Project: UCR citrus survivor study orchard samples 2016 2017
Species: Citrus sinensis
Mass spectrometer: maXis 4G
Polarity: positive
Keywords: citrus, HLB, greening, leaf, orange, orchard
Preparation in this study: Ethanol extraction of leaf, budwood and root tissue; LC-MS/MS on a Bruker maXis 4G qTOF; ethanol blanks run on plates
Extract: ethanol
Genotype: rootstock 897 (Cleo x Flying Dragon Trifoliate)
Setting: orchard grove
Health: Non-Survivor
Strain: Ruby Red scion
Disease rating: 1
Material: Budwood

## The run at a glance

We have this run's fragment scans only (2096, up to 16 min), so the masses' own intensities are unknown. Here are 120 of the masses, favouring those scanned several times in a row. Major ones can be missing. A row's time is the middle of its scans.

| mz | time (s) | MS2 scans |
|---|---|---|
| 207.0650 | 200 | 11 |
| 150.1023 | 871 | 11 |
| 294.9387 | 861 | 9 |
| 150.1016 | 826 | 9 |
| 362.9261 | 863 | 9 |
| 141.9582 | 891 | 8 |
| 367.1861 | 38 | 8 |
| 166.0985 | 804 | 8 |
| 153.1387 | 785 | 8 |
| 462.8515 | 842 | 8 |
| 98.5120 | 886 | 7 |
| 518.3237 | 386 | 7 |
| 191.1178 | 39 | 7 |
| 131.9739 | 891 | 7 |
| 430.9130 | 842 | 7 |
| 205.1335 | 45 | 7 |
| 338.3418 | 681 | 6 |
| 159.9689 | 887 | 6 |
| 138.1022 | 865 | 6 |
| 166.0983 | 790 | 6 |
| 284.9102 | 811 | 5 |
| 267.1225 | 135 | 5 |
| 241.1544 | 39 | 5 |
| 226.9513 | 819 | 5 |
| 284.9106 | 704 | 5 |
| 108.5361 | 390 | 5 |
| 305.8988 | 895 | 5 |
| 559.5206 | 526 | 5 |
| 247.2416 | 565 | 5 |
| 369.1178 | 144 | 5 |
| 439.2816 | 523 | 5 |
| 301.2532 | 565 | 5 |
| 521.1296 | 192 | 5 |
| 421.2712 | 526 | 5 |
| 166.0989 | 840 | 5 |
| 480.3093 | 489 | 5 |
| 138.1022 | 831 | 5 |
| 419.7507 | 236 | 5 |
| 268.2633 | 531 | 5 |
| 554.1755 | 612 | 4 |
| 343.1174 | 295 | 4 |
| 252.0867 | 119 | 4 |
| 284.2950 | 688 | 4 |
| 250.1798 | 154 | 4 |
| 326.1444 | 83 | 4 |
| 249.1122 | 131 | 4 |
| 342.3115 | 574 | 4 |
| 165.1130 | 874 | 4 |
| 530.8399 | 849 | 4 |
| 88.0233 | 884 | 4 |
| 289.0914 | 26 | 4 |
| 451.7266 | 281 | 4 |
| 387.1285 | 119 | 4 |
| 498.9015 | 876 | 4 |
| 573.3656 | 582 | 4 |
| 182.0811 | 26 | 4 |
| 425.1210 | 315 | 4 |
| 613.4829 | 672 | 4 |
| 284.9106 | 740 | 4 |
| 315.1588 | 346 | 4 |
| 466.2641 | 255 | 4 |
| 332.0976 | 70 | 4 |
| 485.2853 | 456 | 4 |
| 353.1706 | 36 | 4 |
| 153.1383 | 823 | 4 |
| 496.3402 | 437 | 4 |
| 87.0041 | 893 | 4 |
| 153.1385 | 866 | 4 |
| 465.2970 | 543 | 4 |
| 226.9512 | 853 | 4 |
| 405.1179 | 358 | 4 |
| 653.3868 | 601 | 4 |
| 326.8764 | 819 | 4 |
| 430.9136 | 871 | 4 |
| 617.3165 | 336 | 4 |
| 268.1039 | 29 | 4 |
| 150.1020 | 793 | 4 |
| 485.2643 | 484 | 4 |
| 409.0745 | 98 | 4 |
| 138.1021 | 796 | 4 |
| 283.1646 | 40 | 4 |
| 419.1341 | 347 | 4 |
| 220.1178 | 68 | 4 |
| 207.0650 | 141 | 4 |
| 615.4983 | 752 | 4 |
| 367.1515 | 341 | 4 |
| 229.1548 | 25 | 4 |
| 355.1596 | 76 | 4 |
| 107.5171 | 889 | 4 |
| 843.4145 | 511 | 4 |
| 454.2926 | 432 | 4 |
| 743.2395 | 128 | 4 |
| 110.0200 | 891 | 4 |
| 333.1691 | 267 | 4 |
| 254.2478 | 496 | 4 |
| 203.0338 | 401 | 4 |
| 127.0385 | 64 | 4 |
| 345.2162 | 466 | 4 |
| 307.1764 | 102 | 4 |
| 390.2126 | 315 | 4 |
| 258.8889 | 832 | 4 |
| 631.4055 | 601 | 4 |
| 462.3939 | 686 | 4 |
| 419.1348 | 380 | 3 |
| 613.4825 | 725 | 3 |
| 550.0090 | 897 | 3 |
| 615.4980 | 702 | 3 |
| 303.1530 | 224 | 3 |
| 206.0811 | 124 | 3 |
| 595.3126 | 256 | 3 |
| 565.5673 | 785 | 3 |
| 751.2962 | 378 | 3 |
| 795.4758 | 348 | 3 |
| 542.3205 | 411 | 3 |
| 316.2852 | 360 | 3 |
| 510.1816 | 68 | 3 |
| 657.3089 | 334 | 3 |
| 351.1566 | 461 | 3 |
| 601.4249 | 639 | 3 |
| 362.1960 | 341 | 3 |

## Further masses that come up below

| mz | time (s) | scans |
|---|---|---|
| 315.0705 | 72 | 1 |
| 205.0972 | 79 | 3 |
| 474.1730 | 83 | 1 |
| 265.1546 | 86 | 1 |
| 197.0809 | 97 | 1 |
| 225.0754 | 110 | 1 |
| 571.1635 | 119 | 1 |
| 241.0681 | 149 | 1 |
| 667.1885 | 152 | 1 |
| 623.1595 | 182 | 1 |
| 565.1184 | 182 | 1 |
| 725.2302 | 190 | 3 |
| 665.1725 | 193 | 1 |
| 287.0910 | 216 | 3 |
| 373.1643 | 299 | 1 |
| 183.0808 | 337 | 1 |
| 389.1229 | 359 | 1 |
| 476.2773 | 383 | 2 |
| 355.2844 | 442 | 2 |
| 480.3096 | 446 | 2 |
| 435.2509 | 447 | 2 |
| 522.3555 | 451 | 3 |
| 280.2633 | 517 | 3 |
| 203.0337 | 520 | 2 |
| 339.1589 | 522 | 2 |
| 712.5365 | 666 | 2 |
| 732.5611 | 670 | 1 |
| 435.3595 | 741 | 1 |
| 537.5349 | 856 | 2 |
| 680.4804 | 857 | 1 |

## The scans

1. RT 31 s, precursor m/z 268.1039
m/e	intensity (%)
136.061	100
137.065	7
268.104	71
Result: [M+H]+ of C10H13N5O4: Adenosine, Nc1ncnc2c1ncn2C1OC(CO)C(O)C1O. Class: Purine nucleosides.
Ranked candidates for C10H13N5O4 [M+H]+: Adenosine, Nc1ncnc2c1ncn2C1OC(CO)C(O)C1O, p=0.91; not listed, p=0.09
Fragment ions: 136.061 C5H6N5+ protonated adenine; 268.104 precursor

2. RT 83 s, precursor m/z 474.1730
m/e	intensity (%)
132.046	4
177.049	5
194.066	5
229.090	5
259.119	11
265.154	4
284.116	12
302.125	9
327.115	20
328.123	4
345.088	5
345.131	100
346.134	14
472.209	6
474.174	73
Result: Likely Folinic acid, Nc1nc(=O)c2c([nH]1)NCC(CNc1ccc(C(=O)NC(CCC(=O)O)C(=O)O)cc1)N2C=O (C20H23N7O7, [M+H]+). Class: Carboxylic acids and derivatives.
Ranked candidates for C20H23N7O7 [M+H]+: Folinic acid, Nc1nc(=O)c2c([nH]1)NCC(CNc1ccc(C(=O)NC(CCC(=O)O)C(=O)O)cc1)N2C=O, p=0.72; CN1C(=O)c2nc(N)nc(=O)n2CC1CNc1ccc(C(=O)NC(CCC(=O)O)C(=O)O)cc1, p=0.05; 10-Formyltetrahydrofolate, Nc1nc2c(c(=O)[nH]1)NC(CN(C=O)c1ccc(C(=O)NC(CCC(=O)O)C(=O)O)cc1)CN2, p=0.03; not listed, p=0.20
Fragment ions: 259.119 C13H15N4O2+; 265.154 C14H21N2O3+; 284.116 C16H16N2O3+•; 302.125 C14H16N5O3+; 345.131 C15H17N6O4+; 474.174 precursor

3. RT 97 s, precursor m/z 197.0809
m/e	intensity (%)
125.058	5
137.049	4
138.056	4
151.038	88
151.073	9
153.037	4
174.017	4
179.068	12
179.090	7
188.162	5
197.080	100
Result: Tentatively beta-Hydroxypropiovanillone, COc1cc(C(=O)CCO)ccc1O (C10H12O4, [M+H]+). Class: Organooxygen compounds. This scan alone may not settle the call.
Ranked candidates for C10H12O4 [M+H]+: beta-Hydroxypropiovanillone, COc1cc(C(=O)CCO)ccc1O, p=0.53; 3-hydroxy-1-(3-hydroxy-4-methoxyphenyl)propan-1-one, COc1ccc(C(=O)CCO)cc1O, p=0.03; not listed, p=0.44
Fragment ions: 151.038 C8H7O3+; 197.080 precursor

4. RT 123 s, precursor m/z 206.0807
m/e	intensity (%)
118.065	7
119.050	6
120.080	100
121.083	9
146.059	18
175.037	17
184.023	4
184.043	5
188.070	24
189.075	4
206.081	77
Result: Tentatively 3-(2,3-dihydroindol-1-yl)-3-oxopropanoic acid, O=C(O)CC(=O)N1CCc2ccccc21 (C11H11NO3, [M+H]+).
Ranked candidates for C11H11NO3 [M+H]+: 3-(2,3-dihydroindol-1-yl)-3-oxopropanoic acid, O=C(O)CC(=O)N1CCc2ccccc21, p=0.59; not listed, p=0.41
Fragment ions: 118.065 C8H8N+; 119.050 C8H7O+; 120.080 C8H10N+; 188.070 C11H10NO2+; 206.081 precursor

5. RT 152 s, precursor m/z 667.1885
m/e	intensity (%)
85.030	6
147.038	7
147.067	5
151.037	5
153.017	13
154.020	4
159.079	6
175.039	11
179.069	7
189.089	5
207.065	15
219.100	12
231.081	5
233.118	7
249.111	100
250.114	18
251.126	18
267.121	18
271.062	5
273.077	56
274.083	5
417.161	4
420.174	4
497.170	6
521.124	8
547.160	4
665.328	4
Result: [M+H]+ of C30H34O17; a weak lead is 6''-O-Malonylnaringin, CC1OC(OC2C(Oc3cc(O)c4c(c3)OC(c3ccc(O)cc3)CC4=O)OC(COC(=O)CC(=O)O)C(O)C2O)C(O)C(O)C1O or something close to it. This scan alone may not settle the call.
Fragment ions: 153.017 C7H5O4+; 159.079 C11H11O+; 175.039 C10H7O3+; 207.065 C11H11O4+; 231.081 C17H11O+; 249.111 C14H17O4+

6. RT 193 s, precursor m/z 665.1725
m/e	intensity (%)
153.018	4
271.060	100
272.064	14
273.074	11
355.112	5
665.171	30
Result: [M+H]+ of C30H32O17; a weak lead is Apigenin 7-(6''-malonylneohesperidoside), CC1OC(OC2C(Oc3cc(O)c4c(=O)cc(-c5ccc(O)cc5)oc4c3)OC(COC(=O)CC(=O)O)C(O)C2O)C(O)C(O)C1O or something close to it. This scan alone may not settle the call.
Ranked candidates for C30H32O17 [M+H]+: Apigenin 7-(6''-malonylneohesperidoside), CC1OC(OC2C(Oc3cc(O)c4c(=O)cc(-c5ccc(O)cc5)oc4c3)OC(COC(=O)CC(=O)O)C(O)C2O)C(O)C(O)C1O, p=0.37; not listed, p=0.63
Fragment ions: 153.018 C7H5O4+; 271.060 C15H11O5+; 355.112 C27H15O+; 665.171 precursor

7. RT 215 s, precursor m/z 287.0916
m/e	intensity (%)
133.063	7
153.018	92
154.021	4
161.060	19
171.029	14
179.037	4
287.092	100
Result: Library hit: isosakuranetin; C16H14O5; [M+H]+; COc1ccc(C2CC(=O)c3c(O)cc(O)cc3O2)cc1. (Flavonoids).
Fragment ions: 153.018 C7H5O4+; 161.060 C10H9O2+; 171.029 C7H7O5+; 287.092 precursor

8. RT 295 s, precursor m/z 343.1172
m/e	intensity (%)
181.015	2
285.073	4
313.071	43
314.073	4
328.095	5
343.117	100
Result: [M+H]+, C19H18O6, COc1ccc(-c2cc(=O)c3c(OC)cc(OC)c(OC)c3o2)cc1, 6-Demethoxytangeretin [level 2].
Fragment ions: 313.071 C17H13O6+; 328.095 C18H16O6+•; 343.117 precursor

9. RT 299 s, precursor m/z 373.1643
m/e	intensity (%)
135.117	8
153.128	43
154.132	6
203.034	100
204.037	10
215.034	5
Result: Likely 6',7'-Dihydroxybergamottin, CC(=CCOc1c2ccoc2cc2oc(=O)ccc12)CCC(O)C(C)(C)O (C21H24O6, [M+H]+). Class: Coumarins and derivatives.
Ranked candidates for C21H24O6 [M+H]+: 6',7'-Dihydroxybergamottin, CC(=CCOc1c2ccoc2cc2oc(=O)ccc12)CCC(O)C(C)(C)O, p=0.72; CC(=CCOc1c2occc2cc2ccc(=O)oc12)CCC(O)C(C)(C)O, p=0.03; CC(=CCOc1cc(=O)oc2cc3occc3cc12)CCC(O)C(C)(C)O, p=0.03; not listed, p=0.22
Fragment ions: 135.117 C10H15+; 153.128 C10H17O+; 203.034 C11H7O4+ (piece *Oc1c2ccoc2cc2oc(=O)ccc12); 215.034 C12H7O4+ (piece *COc1c2ccoc2cc2oc(=O)ccc12)

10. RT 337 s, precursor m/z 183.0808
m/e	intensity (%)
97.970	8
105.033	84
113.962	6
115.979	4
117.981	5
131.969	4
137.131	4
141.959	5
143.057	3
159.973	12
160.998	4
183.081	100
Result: [M+H]+ of C13H10O: Benzophenone, O=C(c1ccccc1)c1ccccc1. Class: Benzene and substituted derivatives.
Ranked candidates for C13H10O [M+H]+: Benzophenone, O=C(c1ccccc1)c1ccccc1, p=0.91; not listed, p=0.09
Fragment ions: 105.033 C7H5O+ benzoyl; 183.081 precursor

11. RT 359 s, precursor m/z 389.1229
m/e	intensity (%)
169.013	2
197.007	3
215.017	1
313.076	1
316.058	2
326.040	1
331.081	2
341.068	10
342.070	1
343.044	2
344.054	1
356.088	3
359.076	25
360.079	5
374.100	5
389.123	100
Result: [M+H]+ of C20H20O8: 5-Demethylnobiletin, COc1ccc(-c2cc(=O)c3c(O)c(OC)c(OC)c(OC)c3o2)cc1OC, or an isomer much like it. Class: Flavonoids.
Ranked candidates for C20H20O8 [M+H]+: 5-Demethylnobiletin, COc1ccc(-c2cc(=O)c3c(O)c(OC)c(OC)c(OC)c3o2)cc1OC, p=0.42; UNII-8YB4C23QVN, COc1ccc(-c2cc(=O)c3c(OC)c(OC)c(O)c(OC)c3o2)cc1OC, p=0.07; not listed, p=0.51
Fragment ions: 169.013 C7H5O5+; 197.007 C8H5O6+; 215.017 C8H7O7+; 331.081 C17H15O7+; 356.088 C19H16O7+•; 359.076 C18H15O8+; 374.100 C19H18O8+•; 389.123 precursor

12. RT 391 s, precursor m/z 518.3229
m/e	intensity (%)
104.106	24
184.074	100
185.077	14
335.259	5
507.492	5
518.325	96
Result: lysophosphatidylcholine; LPC 18:3; C26H48NO7P; [M+H]+.
Fragment ions: 104.106 C5H14NO+; 184.074 C5H15NO4P+; 335.259 C21H35O3+; 518.325 precursor

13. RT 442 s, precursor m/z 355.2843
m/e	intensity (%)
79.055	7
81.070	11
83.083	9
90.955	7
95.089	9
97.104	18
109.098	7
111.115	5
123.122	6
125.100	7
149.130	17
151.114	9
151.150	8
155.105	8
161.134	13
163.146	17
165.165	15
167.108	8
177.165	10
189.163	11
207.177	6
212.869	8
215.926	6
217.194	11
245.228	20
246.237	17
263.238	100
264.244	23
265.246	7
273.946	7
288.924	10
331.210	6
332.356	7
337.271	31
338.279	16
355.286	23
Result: Probably MG 18:2, C21H38O4, as [M+H]+.

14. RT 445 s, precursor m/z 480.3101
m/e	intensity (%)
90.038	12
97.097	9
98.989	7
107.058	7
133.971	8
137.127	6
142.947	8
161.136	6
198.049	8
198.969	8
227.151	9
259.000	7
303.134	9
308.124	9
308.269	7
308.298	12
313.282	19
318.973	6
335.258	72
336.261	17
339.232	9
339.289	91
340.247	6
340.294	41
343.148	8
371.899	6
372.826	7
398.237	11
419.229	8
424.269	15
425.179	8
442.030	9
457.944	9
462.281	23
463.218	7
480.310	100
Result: LPE 18:1, C23H46NO7P, [M+H]+; lysophosphatidylethanolamine by its class-specific fragments.
Fragment ions: 308.124 C12H23NO6P+; 335.258 C21H35O3+; 339.289 C21H39O3+; 340.247 C19H34NO4+; 480.310 precursor

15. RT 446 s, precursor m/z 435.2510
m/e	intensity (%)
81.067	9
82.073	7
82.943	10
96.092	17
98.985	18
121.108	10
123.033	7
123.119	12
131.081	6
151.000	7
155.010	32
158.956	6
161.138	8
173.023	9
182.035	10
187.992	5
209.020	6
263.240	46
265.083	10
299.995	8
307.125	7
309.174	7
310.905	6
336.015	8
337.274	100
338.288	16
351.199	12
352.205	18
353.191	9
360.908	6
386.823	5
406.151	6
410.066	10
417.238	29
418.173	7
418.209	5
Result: Probably LPA 18:2, C21H39O7P, as [M+H]+.
Fragment ions: 98.985 H4O4P+; 155.010 C3H8O5P+; 265.083 C10H18O6P+; 337.274 C21H37O3+; 417.238 C21H38O6P+

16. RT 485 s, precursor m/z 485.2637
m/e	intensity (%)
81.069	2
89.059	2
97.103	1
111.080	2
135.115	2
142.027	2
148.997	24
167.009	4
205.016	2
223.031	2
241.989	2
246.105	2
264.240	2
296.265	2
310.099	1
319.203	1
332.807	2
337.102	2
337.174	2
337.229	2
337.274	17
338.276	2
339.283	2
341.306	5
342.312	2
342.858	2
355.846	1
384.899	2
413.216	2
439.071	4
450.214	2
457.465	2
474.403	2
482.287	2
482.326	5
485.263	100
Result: [M+Na]+ of C23H43O7P; probably CCCCCC=CCC=CCCCCCCCC(=O)OCC(O)COP(=O)(O)OCC or a near isomer. Class: Glycerophospholipids.
Fragment ions: 81.069 C6H9+; 89.059 C4H9O2+; 111.080 C7H11O+; 148.997 C2H7NaO4P+; 337.174 C13H31NaO6P+; 337.274 C21H37O3+; 485.263 precursor

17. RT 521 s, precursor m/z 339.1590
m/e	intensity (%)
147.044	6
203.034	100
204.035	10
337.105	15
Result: Likely Bergamottin, CC(C)=CCCC(C)=CCOc1c2ccoc2cc2oc(=O)ccc12 (C21H22O4, [M+H]+).
Ranked candidates for C21H22O4 [M+H]+: Bergamottin, CC(C)=CCCC(C)=CCOc1c2ccoc2cc2oc(=O)ccc12, p=0.72; not listed, p=0.28
Fragment ions: 147.044 C9H7O2+; 203.034 C11H7O4+ (piece *Oc1c2ccoc2cc2oc(=O)ccc12)

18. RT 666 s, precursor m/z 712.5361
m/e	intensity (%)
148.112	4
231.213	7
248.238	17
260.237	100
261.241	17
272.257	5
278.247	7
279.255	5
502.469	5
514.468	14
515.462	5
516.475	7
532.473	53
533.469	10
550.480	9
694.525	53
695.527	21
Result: A weak lead: HexCer 34:3;O3, C40H73NO9, [M+H]+.
Fragment ions: 148.112 C10H14N+; 260.237 C18H30N+; 278.247 C18H32NO+; 515.462 C38H59+; 532.473 C34H62NO3+; 694.525 C40H72NO8+

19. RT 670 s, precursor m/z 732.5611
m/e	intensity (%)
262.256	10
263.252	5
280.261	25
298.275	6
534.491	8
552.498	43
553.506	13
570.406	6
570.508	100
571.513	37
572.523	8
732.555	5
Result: Probably HexCer 34:1;O4, C40H77NO10, as [M+H]+. This scan alone may not settle the call.
Fragment ions: 298.275 C18H36NO2+; 552.498 C34H66NO4+; 570.508 C34H68NO5+; 572.523 C34H70NO5+; 732.555 precursor

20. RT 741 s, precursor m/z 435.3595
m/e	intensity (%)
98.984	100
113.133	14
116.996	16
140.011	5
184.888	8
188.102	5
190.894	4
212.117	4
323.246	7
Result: Tentatively Tris(2-ethylhexyl)phosphate, CCCCC(CC)COP(=O)(OCC(CC)CCCC)OCC(CC)CCCC (C24H51O4P, [M+H]+).
Ranked candidates for C24H51O4P [M+H]+: Tris(2-ethylhexyl)phosphate, CCCCC(CC)COP(=O)(OCC(CC)CCCC)OCC(CC)CCCC, p=0.58; trioctyl phosphate, CCCCCCCCOP(=O)(OCCCCCCCC)OCCCCCCCC, p=0.04; not listed, p=0.38
Fragment ions: 98.984 H4O4P+; 113.133 C8H17+

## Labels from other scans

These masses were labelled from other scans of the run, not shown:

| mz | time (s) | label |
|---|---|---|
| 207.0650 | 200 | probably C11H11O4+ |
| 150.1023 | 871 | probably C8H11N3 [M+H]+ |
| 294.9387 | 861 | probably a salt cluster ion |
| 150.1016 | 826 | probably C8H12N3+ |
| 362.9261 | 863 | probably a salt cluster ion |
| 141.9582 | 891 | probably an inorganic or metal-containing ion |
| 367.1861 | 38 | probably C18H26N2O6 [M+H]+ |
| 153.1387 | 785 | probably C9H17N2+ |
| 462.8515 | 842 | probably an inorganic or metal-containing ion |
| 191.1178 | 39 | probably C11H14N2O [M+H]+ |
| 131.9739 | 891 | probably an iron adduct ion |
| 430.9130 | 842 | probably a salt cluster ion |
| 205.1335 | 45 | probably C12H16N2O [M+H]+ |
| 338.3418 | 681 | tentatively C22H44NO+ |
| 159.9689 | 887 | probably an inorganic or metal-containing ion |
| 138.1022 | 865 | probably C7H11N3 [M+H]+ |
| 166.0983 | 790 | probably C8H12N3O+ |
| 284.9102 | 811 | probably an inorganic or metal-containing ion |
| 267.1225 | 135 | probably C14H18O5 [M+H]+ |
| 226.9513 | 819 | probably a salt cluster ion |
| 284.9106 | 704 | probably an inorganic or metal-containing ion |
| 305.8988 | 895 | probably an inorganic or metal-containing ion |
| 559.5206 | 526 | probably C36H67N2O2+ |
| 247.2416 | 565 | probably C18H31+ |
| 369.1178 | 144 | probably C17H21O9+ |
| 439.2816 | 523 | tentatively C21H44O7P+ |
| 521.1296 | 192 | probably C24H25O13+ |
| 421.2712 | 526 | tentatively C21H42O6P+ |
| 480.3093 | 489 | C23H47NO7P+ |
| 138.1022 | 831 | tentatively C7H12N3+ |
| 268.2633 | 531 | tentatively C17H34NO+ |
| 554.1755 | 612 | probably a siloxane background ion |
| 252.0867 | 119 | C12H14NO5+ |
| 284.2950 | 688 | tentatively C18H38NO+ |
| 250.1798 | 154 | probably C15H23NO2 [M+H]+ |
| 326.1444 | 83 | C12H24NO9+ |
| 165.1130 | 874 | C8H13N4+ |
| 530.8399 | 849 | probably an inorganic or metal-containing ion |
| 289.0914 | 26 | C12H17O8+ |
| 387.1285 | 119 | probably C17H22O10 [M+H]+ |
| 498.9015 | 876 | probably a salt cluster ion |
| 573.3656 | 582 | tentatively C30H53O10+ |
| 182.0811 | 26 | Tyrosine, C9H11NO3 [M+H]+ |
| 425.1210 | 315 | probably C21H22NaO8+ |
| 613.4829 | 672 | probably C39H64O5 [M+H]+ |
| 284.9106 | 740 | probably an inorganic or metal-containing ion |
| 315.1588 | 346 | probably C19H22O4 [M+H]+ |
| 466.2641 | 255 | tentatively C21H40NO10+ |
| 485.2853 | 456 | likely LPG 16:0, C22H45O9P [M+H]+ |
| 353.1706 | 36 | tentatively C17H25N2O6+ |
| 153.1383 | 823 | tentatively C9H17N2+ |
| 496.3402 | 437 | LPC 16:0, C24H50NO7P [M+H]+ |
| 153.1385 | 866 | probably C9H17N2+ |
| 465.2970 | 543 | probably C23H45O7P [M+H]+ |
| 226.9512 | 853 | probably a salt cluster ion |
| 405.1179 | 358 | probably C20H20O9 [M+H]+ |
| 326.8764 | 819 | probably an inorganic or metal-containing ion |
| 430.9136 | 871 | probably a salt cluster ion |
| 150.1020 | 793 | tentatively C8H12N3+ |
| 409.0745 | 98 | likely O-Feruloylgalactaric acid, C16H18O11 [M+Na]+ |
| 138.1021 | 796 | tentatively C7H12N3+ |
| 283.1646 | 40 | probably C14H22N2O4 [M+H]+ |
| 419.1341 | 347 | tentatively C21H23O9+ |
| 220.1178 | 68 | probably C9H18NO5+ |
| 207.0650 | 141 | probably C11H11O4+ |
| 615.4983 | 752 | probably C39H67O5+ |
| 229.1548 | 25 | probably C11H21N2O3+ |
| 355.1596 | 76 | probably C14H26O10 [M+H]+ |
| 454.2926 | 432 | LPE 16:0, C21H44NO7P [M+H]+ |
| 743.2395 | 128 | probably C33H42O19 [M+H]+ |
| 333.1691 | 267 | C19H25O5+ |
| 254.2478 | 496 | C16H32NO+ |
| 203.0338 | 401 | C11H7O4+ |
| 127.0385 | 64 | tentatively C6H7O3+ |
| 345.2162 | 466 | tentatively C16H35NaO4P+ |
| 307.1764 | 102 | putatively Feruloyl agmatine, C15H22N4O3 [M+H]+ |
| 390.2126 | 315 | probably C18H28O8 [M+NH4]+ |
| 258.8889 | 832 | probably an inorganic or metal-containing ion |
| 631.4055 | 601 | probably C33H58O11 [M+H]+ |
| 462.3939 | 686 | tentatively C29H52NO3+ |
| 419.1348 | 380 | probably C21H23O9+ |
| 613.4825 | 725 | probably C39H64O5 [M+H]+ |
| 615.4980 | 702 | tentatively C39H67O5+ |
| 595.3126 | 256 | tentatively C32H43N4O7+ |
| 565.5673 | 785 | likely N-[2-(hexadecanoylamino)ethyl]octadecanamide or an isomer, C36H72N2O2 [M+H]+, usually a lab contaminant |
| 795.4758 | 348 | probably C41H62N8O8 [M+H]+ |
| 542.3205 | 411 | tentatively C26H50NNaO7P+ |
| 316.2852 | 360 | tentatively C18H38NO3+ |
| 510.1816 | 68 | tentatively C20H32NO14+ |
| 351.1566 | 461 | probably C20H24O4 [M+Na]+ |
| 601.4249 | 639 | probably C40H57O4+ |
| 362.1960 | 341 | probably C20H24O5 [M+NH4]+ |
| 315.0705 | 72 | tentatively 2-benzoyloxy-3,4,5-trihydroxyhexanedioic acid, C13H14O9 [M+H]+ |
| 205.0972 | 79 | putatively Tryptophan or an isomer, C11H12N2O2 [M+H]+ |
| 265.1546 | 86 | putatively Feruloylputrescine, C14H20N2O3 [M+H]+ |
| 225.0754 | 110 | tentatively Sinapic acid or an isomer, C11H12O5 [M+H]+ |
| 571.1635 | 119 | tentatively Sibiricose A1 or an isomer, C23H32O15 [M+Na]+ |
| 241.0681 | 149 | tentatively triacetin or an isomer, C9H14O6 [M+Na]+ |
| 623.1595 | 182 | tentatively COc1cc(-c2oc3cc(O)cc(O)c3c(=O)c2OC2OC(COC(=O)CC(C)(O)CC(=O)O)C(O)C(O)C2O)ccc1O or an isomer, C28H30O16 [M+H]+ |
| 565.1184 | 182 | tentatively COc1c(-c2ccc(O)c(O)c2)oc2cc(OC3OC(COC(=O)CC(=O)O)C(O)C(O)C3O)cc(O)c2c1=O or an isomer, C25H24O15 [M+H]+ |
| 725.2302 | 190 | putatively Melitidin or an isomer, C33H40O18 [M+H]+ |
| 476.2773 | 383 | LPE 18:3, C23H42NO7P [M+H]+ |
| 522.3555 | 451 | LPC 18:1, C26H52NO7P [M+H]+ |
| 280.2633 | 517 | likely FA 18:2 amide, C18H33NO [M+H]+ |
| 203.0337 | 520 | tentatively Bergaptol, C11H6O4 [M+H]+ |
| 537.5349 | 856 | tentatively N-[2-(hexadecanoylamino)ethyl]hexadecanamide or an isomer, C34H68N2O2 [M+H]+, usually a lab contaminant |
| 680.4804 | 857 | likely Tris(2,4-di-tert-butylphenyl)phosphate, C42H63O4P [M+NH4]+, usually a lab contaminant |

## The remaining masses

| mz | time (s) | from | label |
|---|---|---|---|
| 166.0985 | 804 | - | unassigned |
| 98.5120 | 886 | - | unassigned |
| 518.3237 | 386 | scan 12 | LPC 18:3, C26H48NO7P [M+H]+ |
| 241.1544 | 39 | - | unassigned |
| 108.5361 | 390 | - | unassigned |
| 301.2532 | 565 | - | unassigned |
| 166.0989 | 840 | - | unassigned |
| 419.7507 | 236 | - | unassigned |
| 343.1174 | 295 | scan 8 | putatively 6-Demethoxytangeretin, C19H18O6 [M+H]+ |
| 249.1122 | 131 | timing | probably [M+H-H2O]+ of the molecule that gives 267.1225 (C14H18O5) |
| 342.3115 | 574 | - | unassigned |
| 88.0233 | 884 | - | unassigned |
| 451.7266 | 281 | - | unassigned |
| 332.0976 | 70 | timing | probably [M+NH4]+ of the molecule that gives 315.0705 (C13H14O9) |
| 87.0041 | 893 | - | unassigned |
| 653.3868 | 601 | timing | probably [M+Na]+ of the molecule that gives 631.4055 (C33H58O11) |
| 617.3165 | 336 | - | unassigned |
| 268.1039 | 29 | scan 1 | Adenosine, C10H13N5O4 [M+H]+ |
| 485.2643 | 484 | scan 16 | likely CCCCCC=CCC=CCCCCCCCC(=O)OCC(O)COP(=O)(O)OCC or an isomer, C23H43O7P [M+Na]+ |
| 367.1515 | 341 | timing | probably [M+Na]+ of the molecule that gives 362.1960 (C20H24O5) |
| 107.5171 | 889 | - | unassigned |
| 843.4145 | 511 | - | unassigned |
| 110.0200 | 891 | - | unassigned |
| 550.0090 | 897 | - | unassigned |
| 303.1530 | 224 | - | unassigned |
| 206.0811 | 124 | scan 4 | tentatively 3-(2,3-dihydroindol-1-yl)-3-oxopropanoic acid, C11H11NO3 [M+H]+ |
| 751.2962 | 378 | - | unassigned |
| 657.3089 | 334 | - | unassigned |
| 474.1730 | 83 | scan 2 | likely Folinic acid, C20H23N7O7 [M+H]+ |
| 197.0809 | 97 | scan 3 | tentatively beta-Hydroxypropiovanillone, C10H12O4 [M+H]+ |
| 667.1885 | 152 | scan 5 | tentatively 6''-O-Malonylnaringin or an isomer, C30H34O17 [M+H]+ |
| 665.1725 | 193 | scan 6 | tentatively Apigenin 7-(6''-malonylneohesperidoside) or an isomer, C30H32O17 [M+H]+ |
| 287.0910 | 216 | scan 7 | putatively isosakuranetin, C16H14O5 [M+H]+ |
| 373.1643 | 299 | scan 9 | likely 6',7'-Dihydroxybergamottin, C21H24O6 [M+H]+ |
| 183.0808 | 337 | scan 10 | Benzophenone, C13H10O [M+H]+, usually a lab contaminant |
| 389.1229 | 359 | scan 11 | 5-Demethylnobiletin or an isomer, C20H20O8 [M+H]+ |
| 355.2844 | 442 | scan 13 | likely MG 18:2, C21H38O4 [M+H]+ |
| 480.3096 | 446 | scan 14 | LPE 18:1, C23H46NO7P [M+H]+ |
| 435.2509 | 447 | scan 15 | likely LPA 18:2, C21H39O7P [M+H]+ |
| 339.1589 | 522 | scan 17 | likely Bergamottin, C21H22O4 [M+H]+ |
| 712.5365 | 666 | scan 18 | tentatively HexCer 34:3;O3, C40H73NO9 [M+H]+ |
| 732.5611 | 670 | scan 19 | likely HexCer 34:1;O4, C40H77NO10 [M+H]+ |
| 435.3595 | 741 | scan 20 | tentatively Tris(2-ethylhexyl)phosphate, C24H51O4P [M+H]+, usually a lab contaminant |

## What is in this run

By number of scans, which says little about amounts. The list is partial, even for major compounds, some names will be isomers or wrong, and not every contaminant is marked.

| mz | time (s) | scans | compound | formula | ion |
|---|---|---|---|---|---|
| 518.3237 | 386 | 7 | LPC 18:3 | C26H48NO7P | [M+H]+ |
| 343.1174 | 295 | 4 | putatively 6-Demethoxytangeretin | C19H18O6 | [M+H]+ |
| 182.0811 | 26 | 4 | Tyrosine | C9H11NO3 | [M+H]+ |
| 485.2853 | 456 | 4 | likely LPG 16:0 | C22H45O9P | [M+H]+ |
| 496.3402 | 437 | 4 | LPC 16:0 | C24H50NO7P | [M+H]+ |
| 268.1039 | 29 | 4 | Adenosine | C10H13N5O4 | [M+H]+ |
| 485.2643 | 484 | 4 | likely CCCCCC=CCC=CCCCCCCCC(=O)OCC(O)COP(=O)(O)OCC or an isomer | C23H43O7P | [M+Na]+ |
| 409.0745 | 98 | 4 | likely O-Feruloylgalactaric acid | C16H18O11 | [M+Na]+ |
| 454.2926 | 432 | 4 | LPE 16:0 | C21H44NO7P | [M+H]+ |
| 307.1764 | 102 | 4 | putatively Feruloyl agmatine | C15H22N4O3 | [M+H]+ |
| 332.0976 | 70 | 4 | tentatively 2-benzoyloxy-3,4,5-trihydroxyhexanedioic acid | C13H14O9 | probably [M+NH4]+ |
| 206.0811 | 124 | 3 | tentatively 3-(2,3-dihydroindol-1-yl)-3-oxopropanoic acid | C11H11NO3 | [M+H]+ |
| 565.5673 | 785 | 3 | likely N-[2-(hexadecanoylamino)ethyl]octadecanamide or an isomer, usually a lab contaminant | C36H72N2O2 | [M+H]+ |
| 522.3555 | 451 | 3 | LPC 18:1 | C26H52NO7P | [M+H]+ |
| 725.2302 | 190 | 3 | putatively Melitidin or an isomer | C33H40O18 | [M+H]+ |
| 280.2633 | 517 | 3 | likely FA 18:2 amide | C18H33NO | [M+H]+ |
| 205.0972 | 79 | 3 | putatively Tryptophan or an isomer | C11H12N2O2 | [M+H]+ |
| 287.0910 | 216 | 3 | putatively isosakuranetin | C16H14O5 | [M+H]+ |
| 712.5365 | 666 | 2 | tentatively HexCer 34:3;O3 | C40H73NO9 | [M+H]+ |
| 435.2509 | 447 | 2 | likely LPA 18:2 | C21H39O7P | [M+H]+ |
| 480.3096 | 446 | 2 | LPE 18:1 | C23H46NO7P | [M+H]+ |
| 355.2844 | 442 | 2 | likely MG 18:2 | C21H38O4 | [M+H]+ |
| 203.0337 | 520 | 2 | tentatively Bergaptol | C11H6O4 | [M+H]+ |
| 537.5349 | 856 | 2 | tentatively N-[2-(hexadecanoylamino)ethyl]hexadecanamide or an isomer, usually a lab contaminant | C34H68N2O2 | [M+H]+ |
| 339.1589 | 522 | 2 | likely Bergamottin | C21H22O4 | [M+H]+ |
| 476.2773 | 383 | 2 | LPE 18:3 | C23H42NO7P | [M+H]+ |
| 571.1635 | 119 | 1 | tentatively Sibiricose A1 or an isomer | C23H32O15 | [M+Na]+ |
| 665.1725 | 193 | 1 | tentatively Apigenin 7-(6''-malonylneohesperidoside) or an isomer | C30H32O17 | [M+H]+ |
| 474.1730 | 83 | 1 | likely Folinic acid | C20H23N7O7 | [M+H]+ |
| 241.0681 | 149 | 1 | tentatively triacetin or an isomer | C9H14O6 | [M+Na]+ |
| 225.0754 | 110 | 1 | tentatively Sinapic acid or an isomer | C11H12O5 | [M+H]+ |
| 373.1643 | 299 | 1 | likely 6',7'-Dihydroxybergamottin | C21H24O6 | [M+H]+ |
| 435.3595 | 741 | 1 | tentatively Tris(2-ethylhexyl)phosphate, usually a lab contaminant | C24H51O4P | [M+H]+ |
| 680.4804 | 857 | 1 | likely Tris(2,4-di-tert-butylphenyl)phosphate, usually a lab contaminant | C42H63O4P | [M+NH4]+ |
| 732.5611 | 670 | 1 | likely HexCer 34:1;O4 | C40H77NO10 | [M+H]+ |
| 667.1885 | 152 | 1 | tentatively 6''-O-Malonylnaringin or an isomer | C30H34O17 | [M+H]+ |
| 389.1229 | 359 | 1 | 5-Demethylnobiletin or an isomer | C20H20O8 | [M+H]+ |
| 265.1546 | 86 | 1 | putatively Feruloylputrescine | C14H20N2O3 | [M+H]+ |
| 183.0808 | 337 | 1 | Benzophenone, usually a lab contaminant | C13H10O | [M+H]+ |
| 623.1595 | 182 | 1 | tentatively COc1cc(-c2oc3cc(O)cc(O)c3c(=O)c2OC2OC(COC(=O)CC(C)(O)CC(=O)O)C(O)C(O)C2O)ccc1O or an isomer | C28H30O16 | [M+H]+ |
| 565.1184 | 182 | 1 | tentatively COc1c(-c2ccc(O)c(O)c2)oc2cc(OC3OC(COC(=O)CC(=O)O)C(O)C(O)C3O)cc(O)c2c1=O or an isomer | C25H24O15 | [M+H]+ |
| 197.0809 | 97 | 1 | tentatively beta-Hydroxypropiovanillone | C10H12O4 | [M+H]+ |